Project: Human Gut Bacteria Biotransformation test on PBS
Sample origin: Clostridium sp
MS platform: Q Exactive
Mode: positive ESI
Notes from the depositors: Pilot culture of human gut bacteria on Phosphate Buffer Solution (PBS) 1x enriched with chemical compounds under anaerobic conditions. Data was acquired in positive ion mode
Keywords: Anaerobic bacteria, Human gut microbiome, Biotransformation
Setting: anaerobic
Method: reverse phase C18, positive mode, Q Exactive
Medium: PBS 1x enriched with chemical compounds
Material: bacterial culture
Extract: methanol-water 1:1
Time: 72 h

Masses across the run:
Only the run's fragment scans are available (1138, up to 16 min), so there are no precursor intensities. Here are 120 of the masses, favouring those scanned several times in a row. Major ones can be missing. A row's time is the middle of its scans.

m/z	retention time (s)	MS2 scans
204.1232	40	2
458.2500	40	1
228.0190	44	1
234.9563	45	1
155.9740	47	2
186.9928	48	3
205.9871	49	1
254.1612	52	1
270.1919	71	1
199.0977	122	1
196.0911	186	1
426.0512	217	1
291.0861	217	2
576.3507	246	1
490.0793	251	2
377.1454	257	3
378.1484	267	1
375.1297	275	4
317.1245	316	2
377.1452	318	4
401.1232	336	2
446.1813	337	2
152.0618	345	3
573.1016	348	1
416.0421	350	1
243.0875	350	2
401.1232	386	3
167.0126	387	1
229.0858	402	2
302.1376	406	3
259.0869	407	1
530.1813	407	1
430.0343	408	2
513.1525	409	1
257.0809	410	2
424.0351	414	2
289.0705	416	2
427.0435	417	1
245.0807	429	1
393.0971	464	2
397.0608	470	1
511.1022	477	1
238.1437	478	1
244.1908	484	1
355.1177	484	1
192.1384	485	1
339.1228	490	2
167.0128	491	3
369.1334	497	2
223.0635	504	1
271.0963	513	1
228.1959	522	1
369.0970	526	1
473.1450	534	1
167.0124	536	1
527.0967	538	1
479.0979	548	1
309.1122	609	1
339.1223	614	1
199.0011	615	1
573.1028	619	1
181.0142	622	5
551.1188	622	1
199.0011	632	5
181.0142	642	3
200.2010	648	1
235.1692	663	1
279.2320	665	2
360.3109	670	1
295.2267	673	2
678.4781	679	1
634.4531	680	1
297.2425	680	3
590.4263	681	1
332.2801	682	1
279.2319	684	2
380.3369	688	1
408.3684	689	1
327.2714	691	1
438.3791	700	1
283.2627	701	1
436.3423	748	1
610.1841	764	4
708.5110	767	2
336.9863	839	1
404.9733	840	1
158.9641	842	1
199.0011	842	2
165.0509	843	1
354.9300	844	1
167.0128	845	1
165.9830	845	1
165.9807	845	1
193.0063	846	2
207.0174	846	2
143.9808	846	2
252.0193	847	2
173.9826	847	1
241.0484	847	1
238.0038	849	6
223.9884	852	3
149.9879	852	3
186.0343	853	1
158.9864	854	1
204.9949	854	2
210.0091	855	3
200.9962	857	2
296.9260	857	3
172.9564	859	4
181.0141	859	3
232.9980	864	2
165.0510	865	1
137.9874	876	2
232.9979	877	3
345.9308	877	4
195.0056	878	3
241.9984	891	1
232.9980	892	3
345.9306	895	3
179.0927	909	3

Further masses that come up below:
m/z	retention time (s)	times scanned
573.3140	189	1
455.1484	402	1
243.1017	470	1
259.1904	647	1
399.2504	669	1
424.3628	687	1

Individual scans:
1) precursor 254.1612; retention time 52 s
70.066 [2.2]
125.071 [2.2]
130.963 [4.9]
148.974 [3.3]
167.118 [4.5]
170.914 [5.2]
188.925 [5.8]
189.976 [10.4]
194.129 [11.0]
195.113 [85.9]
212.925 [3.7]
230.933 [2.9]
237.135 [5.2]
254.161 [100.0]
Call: Tentatively Verpacamide A, NC(N)=NCCCC1NC(=O)C2CCCN2C1=O or a related isomer (C11H19N5O2, [M+H]+). (p = 0.69). Likely class: Carboxylic acids and derivatives.
Annotated peaks:
167.118 C9H15N2O+ loss of C2H5N3O
194.129 C10H16N3O+ loss of CH4N2O
195.113 C10H15N2O2+ loss of CH5N3
237.135 C11H17N4O2+ loss of NH3
254.161 C11H20N5O2+ precursor

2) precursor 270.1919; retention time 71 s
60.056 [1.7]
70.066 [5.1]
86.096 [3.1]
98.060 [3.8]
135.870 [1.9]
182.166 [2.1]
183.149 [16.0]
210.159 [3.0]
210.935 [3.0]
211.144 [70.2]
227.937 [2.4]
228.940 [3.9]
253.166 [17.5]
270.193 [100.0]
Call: Tentatively cyclo(L-Leu-Arg), CC(C)CC1NC(=O)C(CCCNC(=N)N)NC1=O or a related isomer (C12H23N5O2, [M+H]+). (p = 0.51). Likely class: Carboxylic acids and derivatives.
Annotated peaks:
70.066 C4H8N+
86.096 C5H12N+ loss of C7H12N4O2
98.060 C5H8NO+ loss of C7H16N4O
183.149 C10H19N2O+ loss of C2H5N3O
210.159 C11H20N3O+ loss of CH4N2O
211.144 C11H19N2O2+ loss of CH5N3
253.166 C12H21N4O2+ loss of NH3
270.193 C12H24N5O2+ precursor
Possible structures for C12H23N5O2 [M+H]+ (probability):
0.26 cyclo(L-Leu-Arg), CC(C)CC1NC(=O)C(CCCNC(=N)N)NC1=O
0.08 CCC(C)C1NC(=O)C(CCCNC(=N)N)NC1=O (in silico)
0.66 other

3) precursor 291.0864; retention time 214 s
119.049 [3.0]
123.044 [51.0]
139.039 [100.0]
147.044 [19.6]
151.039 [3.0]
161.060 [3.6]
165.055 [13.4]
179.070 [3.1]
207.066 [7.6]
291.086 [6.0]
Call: Neutral formula C15H14O6 ([M+H]+); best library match epicatechin, SMILES Oc1cc(O)c2c(c1)OC(c1ccc(O)c(O)c1)C(O)C2. Could also be 3`,4,4`,5,7-Pentahydroxyflavan (Oc1cc(O)c2c(c1)OC(c1ccc(O)c(O)c1)CC2O).
Annotated peaks:
119.049 C8H7O+ loss of C7H8O5
123.044 C7H7O2+ loss of C8H8O4
139.039 C7H7O3+ loss of C8H8O3
147.044 C9H7O2+ loss of C6H8O4
151.039 C8H7O3+ loss of C7H8O3
161.060 C10H9O2+ loss of C5H6O4
165.055 C9H9O3+ loss of C6H6O3
179.070 C10H11O3+ loss of C5H4O3
207.066 C11H11O4+ loss of C4H4O2
291.086 C15H15O6+ precursor

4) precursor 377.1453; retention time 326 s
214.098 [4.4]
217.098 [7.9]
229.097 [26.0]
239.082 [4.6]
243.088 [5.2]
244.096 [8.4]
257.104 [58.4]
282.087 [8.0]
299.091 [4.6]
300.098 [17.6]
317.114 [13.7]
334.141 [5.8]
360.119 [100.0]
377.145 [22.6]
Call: Likely Riboflavin, Cc1cc2nc3c(=O)[nH]c(=O)nc-3n(CC(O)C(O)C(O)CO)c2cc1C (C17H20N4O6, [M+H]+). (p = 0.83). Likely class: Pteridines and derivatives.
Annotated peaks:
214.098 C12H12N3O+ loss of C5H9NO5
217.098 C12H13N2O2+ loss of C5H8N2O4
229.097 C13H13N2O2+ loss of C4H8N2O4
239.082 C14H11N2O2+ loss of C3H10N2O4
243.088 C12H11N4O2+ (*n1c2nc(=O)[nH]c(=O)c-2nc2cc(C)c(C)cc21)
257.104 C13H13N4O2+ (*Cn1c2nc(=O)[nH]c(=O)c-2nc2cc(C)c(C)cc21)
282.087 C15H12N3O3+
300.098 C15H14N3O4+ loss of C2H7NO2
317.114 C16H17N2O5+ loss of CH4N2O
334.141 C16H20N3O5+ loss of HNCO
360.119 C17H18N3O6+ loss of NH3
377.145 C17H21N4O6+ precursor
Possible structures for C17H20N4O6 [M+H]+ (probability):
0.83 Riboflavin, Cc1cc2nc3c(=O)[nH]c(=O)nc-3n(CC(O)C(O)C(O)CO)c2cc1C
0.17 other

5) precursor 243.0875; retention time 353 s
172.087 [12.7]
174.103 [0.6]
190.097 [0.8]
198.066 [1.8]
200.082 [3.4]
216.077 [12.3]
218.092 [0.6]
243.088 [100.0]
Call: [M+H]+ of lumichrome (C12H10N4O2); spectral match. c1(O)nc(O)c2nc3cc(C)c(C)cc3nc2n1. (Organoheterocyclic compounds > Pteridines and derivatives).
Annotated peaks:
172.087 C10H10N3+ loss of C2HNO2
198.066 C11H8N3O+ loss of CH3NO
200.082 C11H10N3O+ loss of HNCO
216.077 C11H10N3O2+ loss of HCN
243.088 C12H11N4O2+ precursor

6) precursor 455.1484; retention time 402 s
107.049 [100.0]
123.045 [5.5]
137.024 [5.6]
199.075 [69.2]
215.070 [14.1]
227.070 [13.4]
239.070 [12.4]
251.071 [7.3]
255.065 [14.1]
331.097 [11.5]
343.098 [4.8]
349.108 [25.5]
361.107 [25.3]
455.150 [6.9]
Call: Putatively epsilon-viniferin (C28H22O6, [M+H]+): O1c2cc(O)cc(C=Cc3ccc(O)cc3)c2C(c2cc(O)cc(O)c2)C1c1ccc(O)cc1. (Phenylpropanoids and polyketides > 2-arylbenzofuran flavonoids).
Annotated peaks:
107.049 C7H7O+
123.045 C7H7O2+
137.024 C7H5O3+
199.075 C13H11O2+
215.070 C13H11O3+
227.070 C14H11O3+
239.070 C15H11O3+
251.071 C16H11O3+
255.065 C15H11O4+
349.108 C21H17O5+ loss of C7H6O
361.107 C22H17O5+ loss of C6H6O
455.150 C28H23O6+ precursor

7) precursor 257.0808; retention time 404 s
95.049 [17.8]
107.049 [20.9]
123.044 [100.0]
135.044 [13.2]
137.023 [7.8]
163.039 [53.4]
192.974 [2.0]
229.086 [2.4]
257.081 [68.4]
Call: Neutral formula C15H12O4 ([M+H]+); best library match Dihydrodaidzein, SMILES O=C1c2ccc(O)cc2OCC1c1ccc(O)cc1.
Annotated peaks:
95.049 C6H7O+ (*c1ccc(O)cc1)
107.049 C7H7O+ loss of C8H6O3
123.044 C7H7O2+ loss of C8H6O2
135.044 C8H7O2+ loss of C7H6O2
137.023 C7H5O3+ loss of C8H8O
163.039 C9H7O3+ (*C1COc2cc(O)ccc2C1=O)
229.086 C14H13O3+ loss of CO
257.081 C15H13O4+ precursor

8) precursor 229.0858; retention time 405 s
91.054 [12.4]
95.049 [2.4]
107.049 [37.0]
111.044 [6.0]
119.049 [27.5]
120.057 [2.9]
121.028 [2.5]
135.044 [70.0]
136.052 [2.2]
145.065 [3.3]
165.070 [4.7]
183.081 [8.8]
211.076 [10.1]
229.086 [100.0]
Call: Likely O=C1C=C(C=Cc2ccc(O)cc2)C=C(O)C1 (C14H12O3, [M+H]+). (p = 0.75).
Annotated peaks:
91.054 C7H7+ benzyl/tropylium
107.049 C7H7O+ loss of C7H6O2
111.044 C6H7O2+ (*C1=CC(=O)CC(O)=C1)
119.049 C8H7O+ (*C=Cc1ccc(O)cc1)
135.044 C8H7O2+ (*C=CC1=CC(=O)CC(O)=C1)
145.065 C10H9O+ loss of C4H4O2
165.070 C13H9+ loss of CH2O2 + H2O
183.081 C13H11O+ loss of CH2O2
211.076 C14H11O2+ loss of H2O
229.086 C14H13O3+ precursor
Possible structures for C14H12O3 [M+H]+ (probability):
0.75 O=C1C=C(C=Cc2ccc(O)cc2)C=C(O)C1
0.25 other

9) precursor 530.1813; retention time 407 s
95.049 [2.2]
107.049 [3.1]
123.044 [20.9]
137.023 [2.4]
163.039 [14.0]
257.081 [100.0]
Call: Appears at about the same time as scan 7, and together they fit one molecule, C15H12O4, as [M+H]+ there and [2M+NH4]+ here. [2M+NH4]+ of C15H12O4; best candidate, uncertain: Dihydrodaidzein, O=C1c2ccc(O)cc2OCC1c1ccc(O)cc1. This ion alone may not settle the call. (p = 0.61).
Annotated peaks:
123.044 C7H7O2+
163.039 C9H7O3+
257.081 C15H13O4+

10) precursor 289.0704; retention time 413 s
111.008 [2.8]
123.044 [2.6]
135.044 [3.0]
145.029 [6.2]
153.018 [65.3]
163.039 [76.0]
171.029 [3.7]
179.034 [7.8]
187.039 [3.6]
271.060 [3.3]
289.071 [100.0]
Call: [M+H]+ of C15H12O6; probably Eriodictyol, O=C1CC(c2ccc(O)c(O)c2)Oc2cc(O)cc(O)c21 or a near isomer. (p = 0.89).
Annotated peaks:
145.029 C9H5O2+ loss of C6H8O4
153.018 C7H5O4+ loss of C8H8O2
163.039 C9H7O3+ loss of C6H6O3
171.029 C7H7O5+ loss of C8H6O
179.034 C9H7O4+ loss of C6H6O2
187.039 C11H7O3+ loss of C4H6O3
271.060 C15H11O5+ loss of H2O
289.071 C15H13O6+ precursor
Possible structures for C15H12O6 [M+H]+ (probability):
0.47 Eriodictyol, O=C1CC(c2ccc(O)c(O)c2)Oc2cc(O)cc(O)c21
0.22 2',3,4,4',6'-pentahydroxychalcone, O=C(C=Cc1ccc(O)c(O)c1)c1c(O)cc(O)cc1O
0.31 other

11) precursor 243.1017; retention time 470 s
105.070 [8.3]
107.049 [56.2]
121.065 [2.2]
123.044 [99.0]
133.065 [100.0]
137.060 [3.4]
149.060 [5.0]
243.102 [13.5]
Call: C15H14O3, seen as [M+H]+. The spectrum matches Equol, Oc1ccc(C2COc3cc(O)ccc3C2)cc1 (MSI level 2). Class: Phenylpropanoids and polyketides / Isoflavonoids.
Annotated peaks:
105.070 C8H9+ loss of C7H6O3
107.049 C7H7O+ hydroxybenzyl
121.065 C8H9O+ loss of C7H6O2
123.044 C7H7O2+ loss of C8H8O
133.065 C9H9O+ loss of C6H6O2
137.060 C8H9O2+ loss of C7H6O
149.060 C9H9O2+ (*C1COc2cc(O)ccc2C1)
243.102 C15H15O3+ precursor

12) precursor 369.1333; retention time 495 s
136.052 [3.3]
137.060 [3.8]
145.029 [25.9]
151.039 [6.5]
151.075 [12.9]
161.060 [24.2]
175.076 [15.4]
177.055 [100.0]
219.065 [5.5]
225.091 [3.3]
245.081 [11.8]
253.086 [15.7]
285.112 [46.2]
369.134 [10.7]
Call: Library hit: curcumin; C21H20O6; [M+H]+; COc1cc(C=CC(=O)CC(=O)C=Cc2ccc(O)c(OC)c2)ccc1O. Could also be COc1ccc(C=CC(=O)CC(=O)C=Cc2cccc(O)c2OC)cc1O.
Annotated peaks:
137.060 C8H9O2+
145.029 C9H5O2+
151.039 C8H7O3+
151.075 C9H11O2+
161.060 C10H9O2+
175.076 C11H11O2+ loss of C10H10O4
177.055 C10H9O3+ loss of C11H12O3
219.065 C12H11O4+ loss of C9H10O2
225.091 C15H13O2+ loss of C6H8O4
245.081 C14H13O4+ loss of C7H8O2
253.086 C16H13O3+ loss of C5H8O3
285.112 C17H17O4+ loss of C4H4O2
369.134 C21H21O6+ precursor

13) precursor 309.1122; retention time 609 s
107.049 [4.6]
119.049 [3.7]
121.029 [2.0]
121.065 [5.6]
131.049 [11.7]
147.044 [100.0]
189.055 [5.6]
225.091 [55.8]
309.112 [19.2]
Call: Neutral formula C19H16O4 ([M+H]+); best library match Bisdemethoxycurcumin, SMILES O=C(C=Cc1ccc(O)cc1)CC(=O)C=Cc1ccc(O)cc1. Could also be 5-hydroxy-1,7-bis(4-hydroxyphenyl)hepta-1,4,6-trien-3-one (O=C(C=Cc1ccc(O)cc1)C=C(O)C=Cc1ccc(O)cc1). (Phenylpropanoids and polyketides / Diarylheptanoids).
Annotated peaks:
107.049 C7H7O+
119.049 C8H7O+ loss of C11H10O3
121.029 C7H5O2+ loss of C12H12O2
121.065 C8H9O+ loss of C11H8O3
131.049 C9H7O+ loss of C10H10O3
147.044 C9H7O2+ loss of C10H10O2
189.055 C11H9O3+ loss of C8H8O
225.091 C15H13O2+ loss of C4H4O2
309.112 C19H17O4+ precursor

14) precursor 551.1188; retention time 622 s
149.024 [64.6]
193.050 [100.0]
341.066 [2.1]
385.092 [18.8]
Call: Likely O=C(O)c1ccc(C(=O)OCCOC(=O)c2ccc(C(=O)OCCOC(=O)c3ccc(C(=O)O)cc3)cc2)cc1 (C28H22O12, [M+H]+). (p = 0.74).
Annotated peaks:
149.024 C8H5O3+ (*C(=O)c1ccc(C(=O)O)cc1)
193.050 C10H9O4+ (*CCOC(=O)c1ccc(C(=O)O)cc1)
385.092 C20H17O8+ (*CCOC(=O)c1ccc(C(=O)OCCOC(=O)c2ccc(C(=O)O)cc2)cc1)
Possible structures for C28H22O12 [M+H]+ (probability):
0.74 O=C(O)c1ccc(C(=O)OCCOC(=O)c2ccc(C(=O)OCCOC(=O)c3ccc(C(=O)O)cc3)cc2)cc1
0.26 other

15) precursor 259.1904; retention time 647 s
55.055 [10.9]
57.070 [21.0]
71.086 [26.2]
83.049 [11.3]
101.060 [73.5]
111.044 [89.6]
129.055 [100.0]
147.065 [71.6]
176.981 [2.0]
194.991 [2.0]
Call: [M+H]+ of C14H26O4; probably Mono(2-ethylhexyl) adipate, CCCCC(CC)COC(=O)CCCCC(=O)O or a near isomer. (p = 0.83).
Annotated peaks:
55.055 C4H7+
57.070 C4H9+
71.086 C5H11+ loss of C9H16O4
83.049 C5H7O+ loss of C9H20O3
101.060 C5H9O2+ loss of C9H18O2
111.044 C6H7O2+
129.055 C6H9O3+ loss of C8H18O
147.065 C6H11O4+ loss of C8H16
Possible structures for C14H26O4 [M+H]+ (probability):
0.40 Mono(2-ethylhexyl) adipate, CCCCC(CC)COC(=O)CCCCC(=O)O
0.04 Diisobutyl adipate, CC(C)COC(=O)CCCCC(=O)OCC(C)C
0.56 other

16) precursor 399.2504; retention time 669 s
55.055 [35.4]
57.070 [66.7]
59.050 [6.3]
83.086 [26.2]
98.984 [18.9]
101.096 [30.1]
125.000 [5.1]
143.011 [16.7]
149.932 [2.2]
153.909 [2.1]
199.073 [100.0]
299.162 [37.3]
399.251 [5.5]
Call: Best structure, with high confidence: Tri(butoxyethyl)phosphate, CCCCOCCOP(=O)(OCCOCCCC)OCCOCCCC (C18H39O7P, [M+H]+). (p = 0.97). Likely class: Organic phosphoric acids and derivatives.
Annotated peaks:
55.055 C4H7+
57.070 C4H9+ (*CCCC)
59.050 C3H7O+
83.086 C6H11+
98.984 H4O4P+
101.096 C6H13O+ (*CCOCCCC)
125.000 C2H6O4P+
143.011 C2H8O5P+
199.073 C6H16O5P+
299.162 C12H28O6P+ (*OP(=O)(OCCOCCCC)OCCOCCCC)
399.251 C18H40O7P+ precursor
Possible structures for C18H39O7P [M+H]+ (probability):
0.97 Tri(butoxyethyl)phosphate, CCCCOCCOP(=O)(OCCOCCCC)OCCOCCCC
0.03 other

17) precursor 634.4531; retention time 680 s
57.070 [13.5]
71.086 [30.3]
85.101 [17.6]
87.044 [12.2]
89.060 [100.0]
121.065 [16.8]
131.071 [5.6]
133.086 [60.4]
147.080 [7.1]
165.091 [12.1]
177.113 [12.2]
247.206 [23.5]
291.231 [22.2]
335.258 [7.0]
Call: [M+NH4]+, C33H60O10, CCCCCCCCCc1ccc(OCCOCCOCCOCCOCCOCCOCCOCCOCCO)cc1, Nonoxynol-9 [level 2]. Belongs to Benzenoids / Phenol ethers.
Annotated peaks:
57.070 C4H9+ (*CCCC)
71.086 C5H11+ (*CCCCC)
85.101 C6H13+ (*CCCCCC)
87.044 C4H7O2+
89.060 C4H9O2+ (*CCOCCO)
121.065 C8H9O+
131.071 C6H11O3+
133.086 C6H13O3+ (*CCOCCOCCO)
147.080 C10H11O+
165.091 C10H13O2+
177.113 C8H17O4+ (*CCOCCOCCOCCO)
247.206 C17H27O+ (*CCOc1ccc(CCCCCCCCC)cc1)
291.231 C19H31O2+ (*CCOCCOc1ccc(CCCCCCCCC)cc1)
335.258 C21H35O3+ (*CCOCCOCCOc1ccc(CCCCCCCCC)cc1)

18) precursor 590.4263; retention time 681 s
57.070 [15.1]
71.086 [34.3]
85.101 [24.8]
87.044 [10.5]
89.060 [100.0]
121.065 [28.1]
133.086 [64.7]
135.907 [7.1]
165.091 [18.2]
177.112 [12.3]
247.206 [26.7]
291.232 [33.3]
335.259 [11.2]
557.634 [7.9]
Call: Tentatively CCCCCCCCCc1ccc(OCCOCCOCCOCCOCCOCCOCCOCCO)cc1 or a related isomer (C31H56O9, [M+NH4]+). (p = 0.53). Likely class: Phenol ethers.
Annotated peaks:
57.070 C4H9+
71.086 C5H11+
85.101 C6H13+
87.044 C4H7O2+
121.065 C8H9O+
165.091 C10H13O2+
247.206 C17H27O+
291.232 C19H31O2+
Possible structures for C31H56O9 [M+NH4]+ (probability):
0.42 CCCCCCCCCc1ccc(OCCOCCOCCOCCOCCOCCOCCOCCO)cc1
0.07 CCCCCCC(C)(C)c1ccc(OCCOCCOCCOCCOCCOCCOCCOCCO)cc1
0.03 CCC(C)CCC(CC)c1ccc(OCCOCCOCCOCCOCCOCCOCCOCCO)cc1
0.48 other

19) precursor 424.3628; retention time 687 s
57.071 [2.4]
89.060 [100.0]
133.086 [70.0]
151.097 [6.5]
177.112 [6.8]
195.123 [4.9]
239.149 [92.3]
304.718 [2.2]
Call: [M+NH4]+ of C22H46O6; probably Laureth-5, CCCCCCCCCCCCOCCOCCOCCOCCOCCO or a near isomer. (p = 0.78). Likely class: Organooxygen compounds.
Annotated peaks:
151.097 C6H15O4+
195.123 C8H19O5+
239.149 C10H23O6+ loss of C12H27N
Possible structures for C22H46O6 [M+NH4]+ (probability):
0.49 Laureth-5, CCCCCCCCCCCCOCCOCCOCCOCCOCCO
0.17 CCCCCCCCCCC(C)OCCOCCOCCOCCOCCO
0.09 CCCCCCCCCC(CC)OCCOCCOCCOCCOCCO
0.04 CCCCCCCC(CCCC)OCCOCCOCCOCCOCCO
0.21 other

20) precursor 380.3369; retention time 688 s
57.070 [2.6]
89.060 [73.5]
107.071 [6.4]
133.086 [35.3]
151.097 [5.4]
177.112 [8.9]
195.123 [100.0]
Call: Tentatively 3,6,9,12-Tetraoxatetracosan-1-ol, CCCCCCCCCCCCOCCOCCOCCOCCO or a related isomer (C20H42O5, [M+NH4]+). (p = 0.69). Likely class: Organooxygen compounds.
Annotated peaks:
107.071 C4H11O3+
151.097 C6H15O4+
195.123 C8H19O5+ loss of C12H27N

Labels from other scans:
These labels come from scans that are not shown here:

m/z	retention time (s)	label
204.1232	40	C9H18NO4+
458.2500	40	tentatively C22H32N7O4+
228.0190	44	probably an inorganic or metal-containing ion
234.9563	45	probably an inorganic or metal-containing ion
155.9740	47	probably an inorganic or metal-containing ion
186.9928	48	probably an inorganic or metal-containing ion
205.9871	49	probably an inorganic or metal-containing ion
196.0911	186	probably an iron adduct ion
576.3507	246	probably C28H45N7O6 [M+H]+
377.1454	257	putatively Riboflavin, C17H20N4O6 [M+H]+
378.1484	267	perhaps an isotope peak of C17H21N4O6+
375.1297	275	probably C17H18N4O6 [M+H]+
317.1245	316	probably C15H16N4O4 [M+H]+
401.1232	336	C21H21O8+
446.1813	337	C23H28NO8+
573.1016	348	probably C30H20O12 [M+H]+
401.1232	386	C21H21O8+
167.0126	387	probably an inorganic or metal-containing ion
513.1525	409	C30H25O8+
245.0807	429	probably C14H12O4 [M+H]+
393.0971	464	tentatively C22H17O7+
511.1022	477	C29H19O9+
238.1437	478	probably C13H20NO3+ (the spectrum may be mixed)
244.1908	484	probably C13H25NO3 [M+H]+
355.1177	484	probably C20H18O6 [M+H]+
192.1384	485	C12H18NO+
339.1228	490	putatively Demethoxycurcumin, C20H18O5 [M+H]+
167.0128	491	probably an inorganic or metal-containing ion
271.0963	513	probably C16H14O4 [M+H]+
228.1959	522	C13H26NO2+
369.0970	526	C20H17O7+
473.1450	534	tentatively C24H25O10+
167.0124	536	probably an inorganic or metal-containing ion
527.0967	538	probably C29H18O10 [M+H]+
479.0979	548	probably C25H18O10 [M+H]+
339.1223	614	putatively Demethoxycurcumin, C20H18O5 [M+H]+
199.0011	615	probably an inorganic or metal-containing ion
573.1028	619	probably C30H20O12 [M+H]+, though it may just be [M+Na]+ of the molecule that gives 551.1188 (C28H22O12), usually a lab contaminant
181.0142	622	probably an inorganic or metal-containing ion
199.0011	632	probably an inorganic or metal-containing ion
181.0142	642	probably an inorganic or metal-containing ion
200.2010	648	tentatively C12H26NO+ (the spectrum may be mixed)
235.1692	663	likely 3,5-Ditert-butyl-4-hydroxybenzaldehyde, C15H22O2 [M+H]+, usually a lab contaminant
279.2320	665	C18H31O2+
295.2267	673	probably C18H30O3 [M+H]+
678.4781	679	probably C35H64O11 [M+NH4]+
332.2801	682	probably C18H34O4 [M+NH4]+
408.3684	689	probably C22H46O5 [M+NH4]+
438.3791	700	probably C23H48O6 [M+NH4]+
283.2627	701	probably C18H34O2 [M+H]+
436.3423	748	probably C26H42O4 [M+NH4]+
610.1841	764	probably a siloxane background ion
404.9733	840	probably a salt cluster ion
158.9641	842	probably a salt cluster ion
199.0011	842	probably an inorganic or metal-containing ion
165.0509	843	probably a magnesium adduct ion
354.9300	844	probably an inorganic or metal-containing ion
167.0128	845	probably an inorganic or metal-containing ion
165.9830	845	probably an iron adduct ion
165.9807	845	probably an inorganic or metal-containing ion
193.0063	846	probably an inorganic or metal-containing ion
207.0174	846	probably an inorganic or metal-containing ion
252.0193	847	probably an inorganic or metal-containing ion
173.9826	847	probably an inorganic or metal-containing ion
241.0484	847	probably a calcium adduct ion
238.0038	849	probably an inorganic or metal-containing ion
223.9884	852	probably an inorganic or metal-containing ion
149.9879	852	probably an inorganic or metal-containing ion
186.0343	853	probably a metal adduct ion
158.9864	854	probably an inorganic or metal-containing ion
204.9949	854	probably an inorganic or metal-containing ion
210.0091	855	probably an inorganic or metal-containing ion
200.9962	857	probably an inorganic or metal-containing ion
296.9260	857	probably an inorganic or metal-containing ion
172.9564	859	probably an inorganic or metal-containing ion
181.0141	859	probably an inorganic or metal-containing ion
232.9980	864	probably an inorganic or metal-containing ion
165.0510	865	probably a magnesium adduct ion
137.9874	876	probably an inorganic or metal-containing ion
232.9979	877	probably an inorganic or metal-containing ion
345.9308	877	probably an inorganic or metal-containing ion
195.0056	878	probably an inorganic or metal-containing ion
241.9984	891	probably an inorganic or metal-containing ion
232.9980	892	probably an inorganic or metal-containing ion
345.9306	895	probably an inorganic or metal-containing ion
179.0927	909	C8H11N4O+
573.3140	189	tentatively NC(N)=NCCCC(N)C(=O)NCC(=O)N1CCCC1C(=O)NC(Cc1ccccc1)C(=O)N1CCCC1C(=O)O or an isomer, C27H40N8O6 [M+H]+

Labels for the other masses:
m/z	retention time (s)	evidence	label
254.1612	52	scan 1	tentatively Verpacamide A or an isomer, C11H19N5O2 [M+H]+
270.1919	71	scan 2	tentatively cyclo(L-Leu-Arg) or an isomer, C12H23N5O2 [M+H]+
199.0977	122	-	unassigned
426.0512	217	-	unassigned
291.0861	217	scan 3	putatively epicatechin or an isomer, C15H14O6 [M+H]+
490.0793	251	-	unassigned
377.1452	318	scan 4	likely Riboflavin, C17H20N4O6 [M+H]+
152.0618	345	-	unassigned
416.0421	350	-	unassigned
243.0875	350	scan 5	putatively lumichrome, C12H10N4O2 [M+H]+
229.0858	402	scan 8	likely O=C1C=C(C=Cc2ccc(O)cc2)C=C(O)C1, C14H12O3 [M+H]+
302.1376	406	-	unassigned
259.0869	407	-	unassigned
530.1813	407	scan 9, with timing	probably [2M+NH4]+ of the molecule that gives 257.0809 (putatively Dihydrodaidzein)
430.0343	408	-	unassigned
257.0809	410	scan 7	putatively Dihydrodaidzein, C15H12O4 [M+H]+
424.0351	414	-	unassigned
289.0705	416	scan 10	likely Eriodictyol or an isomer, C15H12O6 [M+H]+
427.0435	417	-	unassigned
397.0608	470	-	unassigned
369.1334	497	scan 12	putatively curcumin or an isomer, C21H20O6 [M+H]+
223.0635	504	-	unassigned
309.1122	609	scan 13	putatively Bisdemethoxycurcumin or an isomer, C19H16O4 [M+H]+
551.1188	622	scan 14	likely O=C(O)c1ccc(C(=O)OCCOC(=O)c2ccc(C(=O)OCCOC(=O)c3ccc(C(=O)O)cc3)cc2)cc1, C28H22O12 [M+H]+, usually a lab contaminant
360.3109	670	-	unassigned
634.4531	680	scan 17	putatively Nonoxynol-9, C33H60O10 [M+NH4]+, usually a lab contaminant
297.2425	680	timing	probably [M+H-H2O]+ of the molecule that gives 332.2801 (C18H34O4)
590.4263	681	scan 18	tentatively CCCCCCCCCc1ccc(OCCOCCOCCOCCOCCOCCOCCOCCO)cc1 or an isomer, C31H56O9 [M+NH4]+, usually a lab contaminant
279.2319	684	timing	probably [M+H-2H2O]+ of the molecule that gives 332.2801 (C18H34O4)
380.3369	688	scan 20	tentatively 3,6,9,12-Tetraoxatetracosan-1-ol or an isomer, C20H42O5 [M+NH4]+, usually a lab contaminant
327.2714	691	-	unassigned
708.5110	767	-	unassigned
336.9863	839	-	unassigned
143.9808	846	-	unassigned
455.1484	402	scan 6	putatively epsilon-viniferin, C28H22O6 [M+H]+
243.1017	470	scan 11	putatively Equol, C15H14O3 [M+H]+
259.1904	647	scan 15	likely Mono(2-ethylhexyl) adipate or an isomer, C14H26O4 [M+H]+, usually a lab contaminant
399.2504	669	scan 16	Tri(butoxyethyl)phosphate, C18H39O7P [M+H]+, usually a lab contaminant
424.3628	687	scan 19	likely Laureth-5 or an isomer, C22H46O6 [M+NH4]+, usually a lab contaminant

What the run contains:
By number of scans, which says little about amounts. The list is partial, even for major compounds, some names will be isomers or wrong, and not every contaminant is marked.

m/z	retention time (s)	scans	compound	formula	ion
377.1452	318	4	likely Riboflavin	C17H20N4O6	[M+H]+
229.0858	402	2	likely O=C1C=C(C=Cc2ccc(O)cc2)C=C(O)C1	C14H12O3	[M+H]+
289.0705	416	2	likely Eriodictyol or an isomer	C15H12O6	[M+H]+
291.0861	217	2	putatively epicatechin or an isomer	C15H14O6	[M+H]+
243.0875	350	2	putatively lumichrome	C12H10N4O2	[M+H]+
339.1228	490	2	putatively Demethoxycurcumin	C20H18O5	[M+H]+
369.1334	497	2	putatively curcumin or an isomer	C21H20O6	[M+H]+
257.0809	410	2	putatively Dihydrodaidzein	C15H12O4	[M+H]+
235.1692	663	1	likely 3,5-Ditert-butyl-4-hydroxybenzaldehyde, usually a lab contaminant	C15H22O2	[M+H]+
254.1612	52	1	tentatively Verpacamide A or an isomer	C11H19N5O2	[M+H]+
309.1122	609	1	putatively Bisdemethoxycurcumin or an isomer	C19H16O4	[M+H]+
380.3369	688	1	tentatively 3,6,9,12-Tetraoxatetracosan-1-ol or an isomer, usually a lab contaminant	C20H42O5	[M+NH4]+
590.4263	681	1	tentatively CCCCCCCCCc1ccc(OCCOCCOCCOCCOCCOCCOCCOCCO)cc1 or an isomer, usually a lab contaminant	C31H56O9	[M+NH4]+
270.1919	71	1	tentatively cyclo(L-Leu-Arg) or an isomer	C12H23N5O2	[M+H]+
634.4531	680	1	putatively Nonoxynol-9, usually a lab contaminant	C33H60O10	[M+NH4]+
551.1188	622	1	likely O=C(O)c1ccc(C(=O)OCCOC(=O)c2ccc(C(=O)OCCOC(=O)c3ccc(C(=O)O)cc3)cc2)cc1, usually a lab contaminant	C28H22O12	[M+H]+
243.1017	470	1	putatively Equol	C15H14O3	[M+H]+
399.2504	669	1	Tri(butoxyethyl)phosphate, usually a lab contaminant	C18H39O7P	[M+H]+
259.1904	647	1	likely Mono(2-ethylhexyl) adipate or an isomer, usually a lab contaminant	C14H26O4	[M+H]+
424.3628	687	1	likely Laureth-5 or an isomer, usually a lab contaminant	C22H46O6	[M+NH4]+
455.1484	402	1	putatively epsilon-viniferin	C28H22O6	[M+H]+
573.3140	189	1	tentatively NC(N)=NCCCC(N)C(=O)NCC(=O)N1CCCC1C(=O)NC(Cc1ccccc1)C(=O)N1CCCC1C(=O)O or an isomer	C27H40N8O6	[M+H]+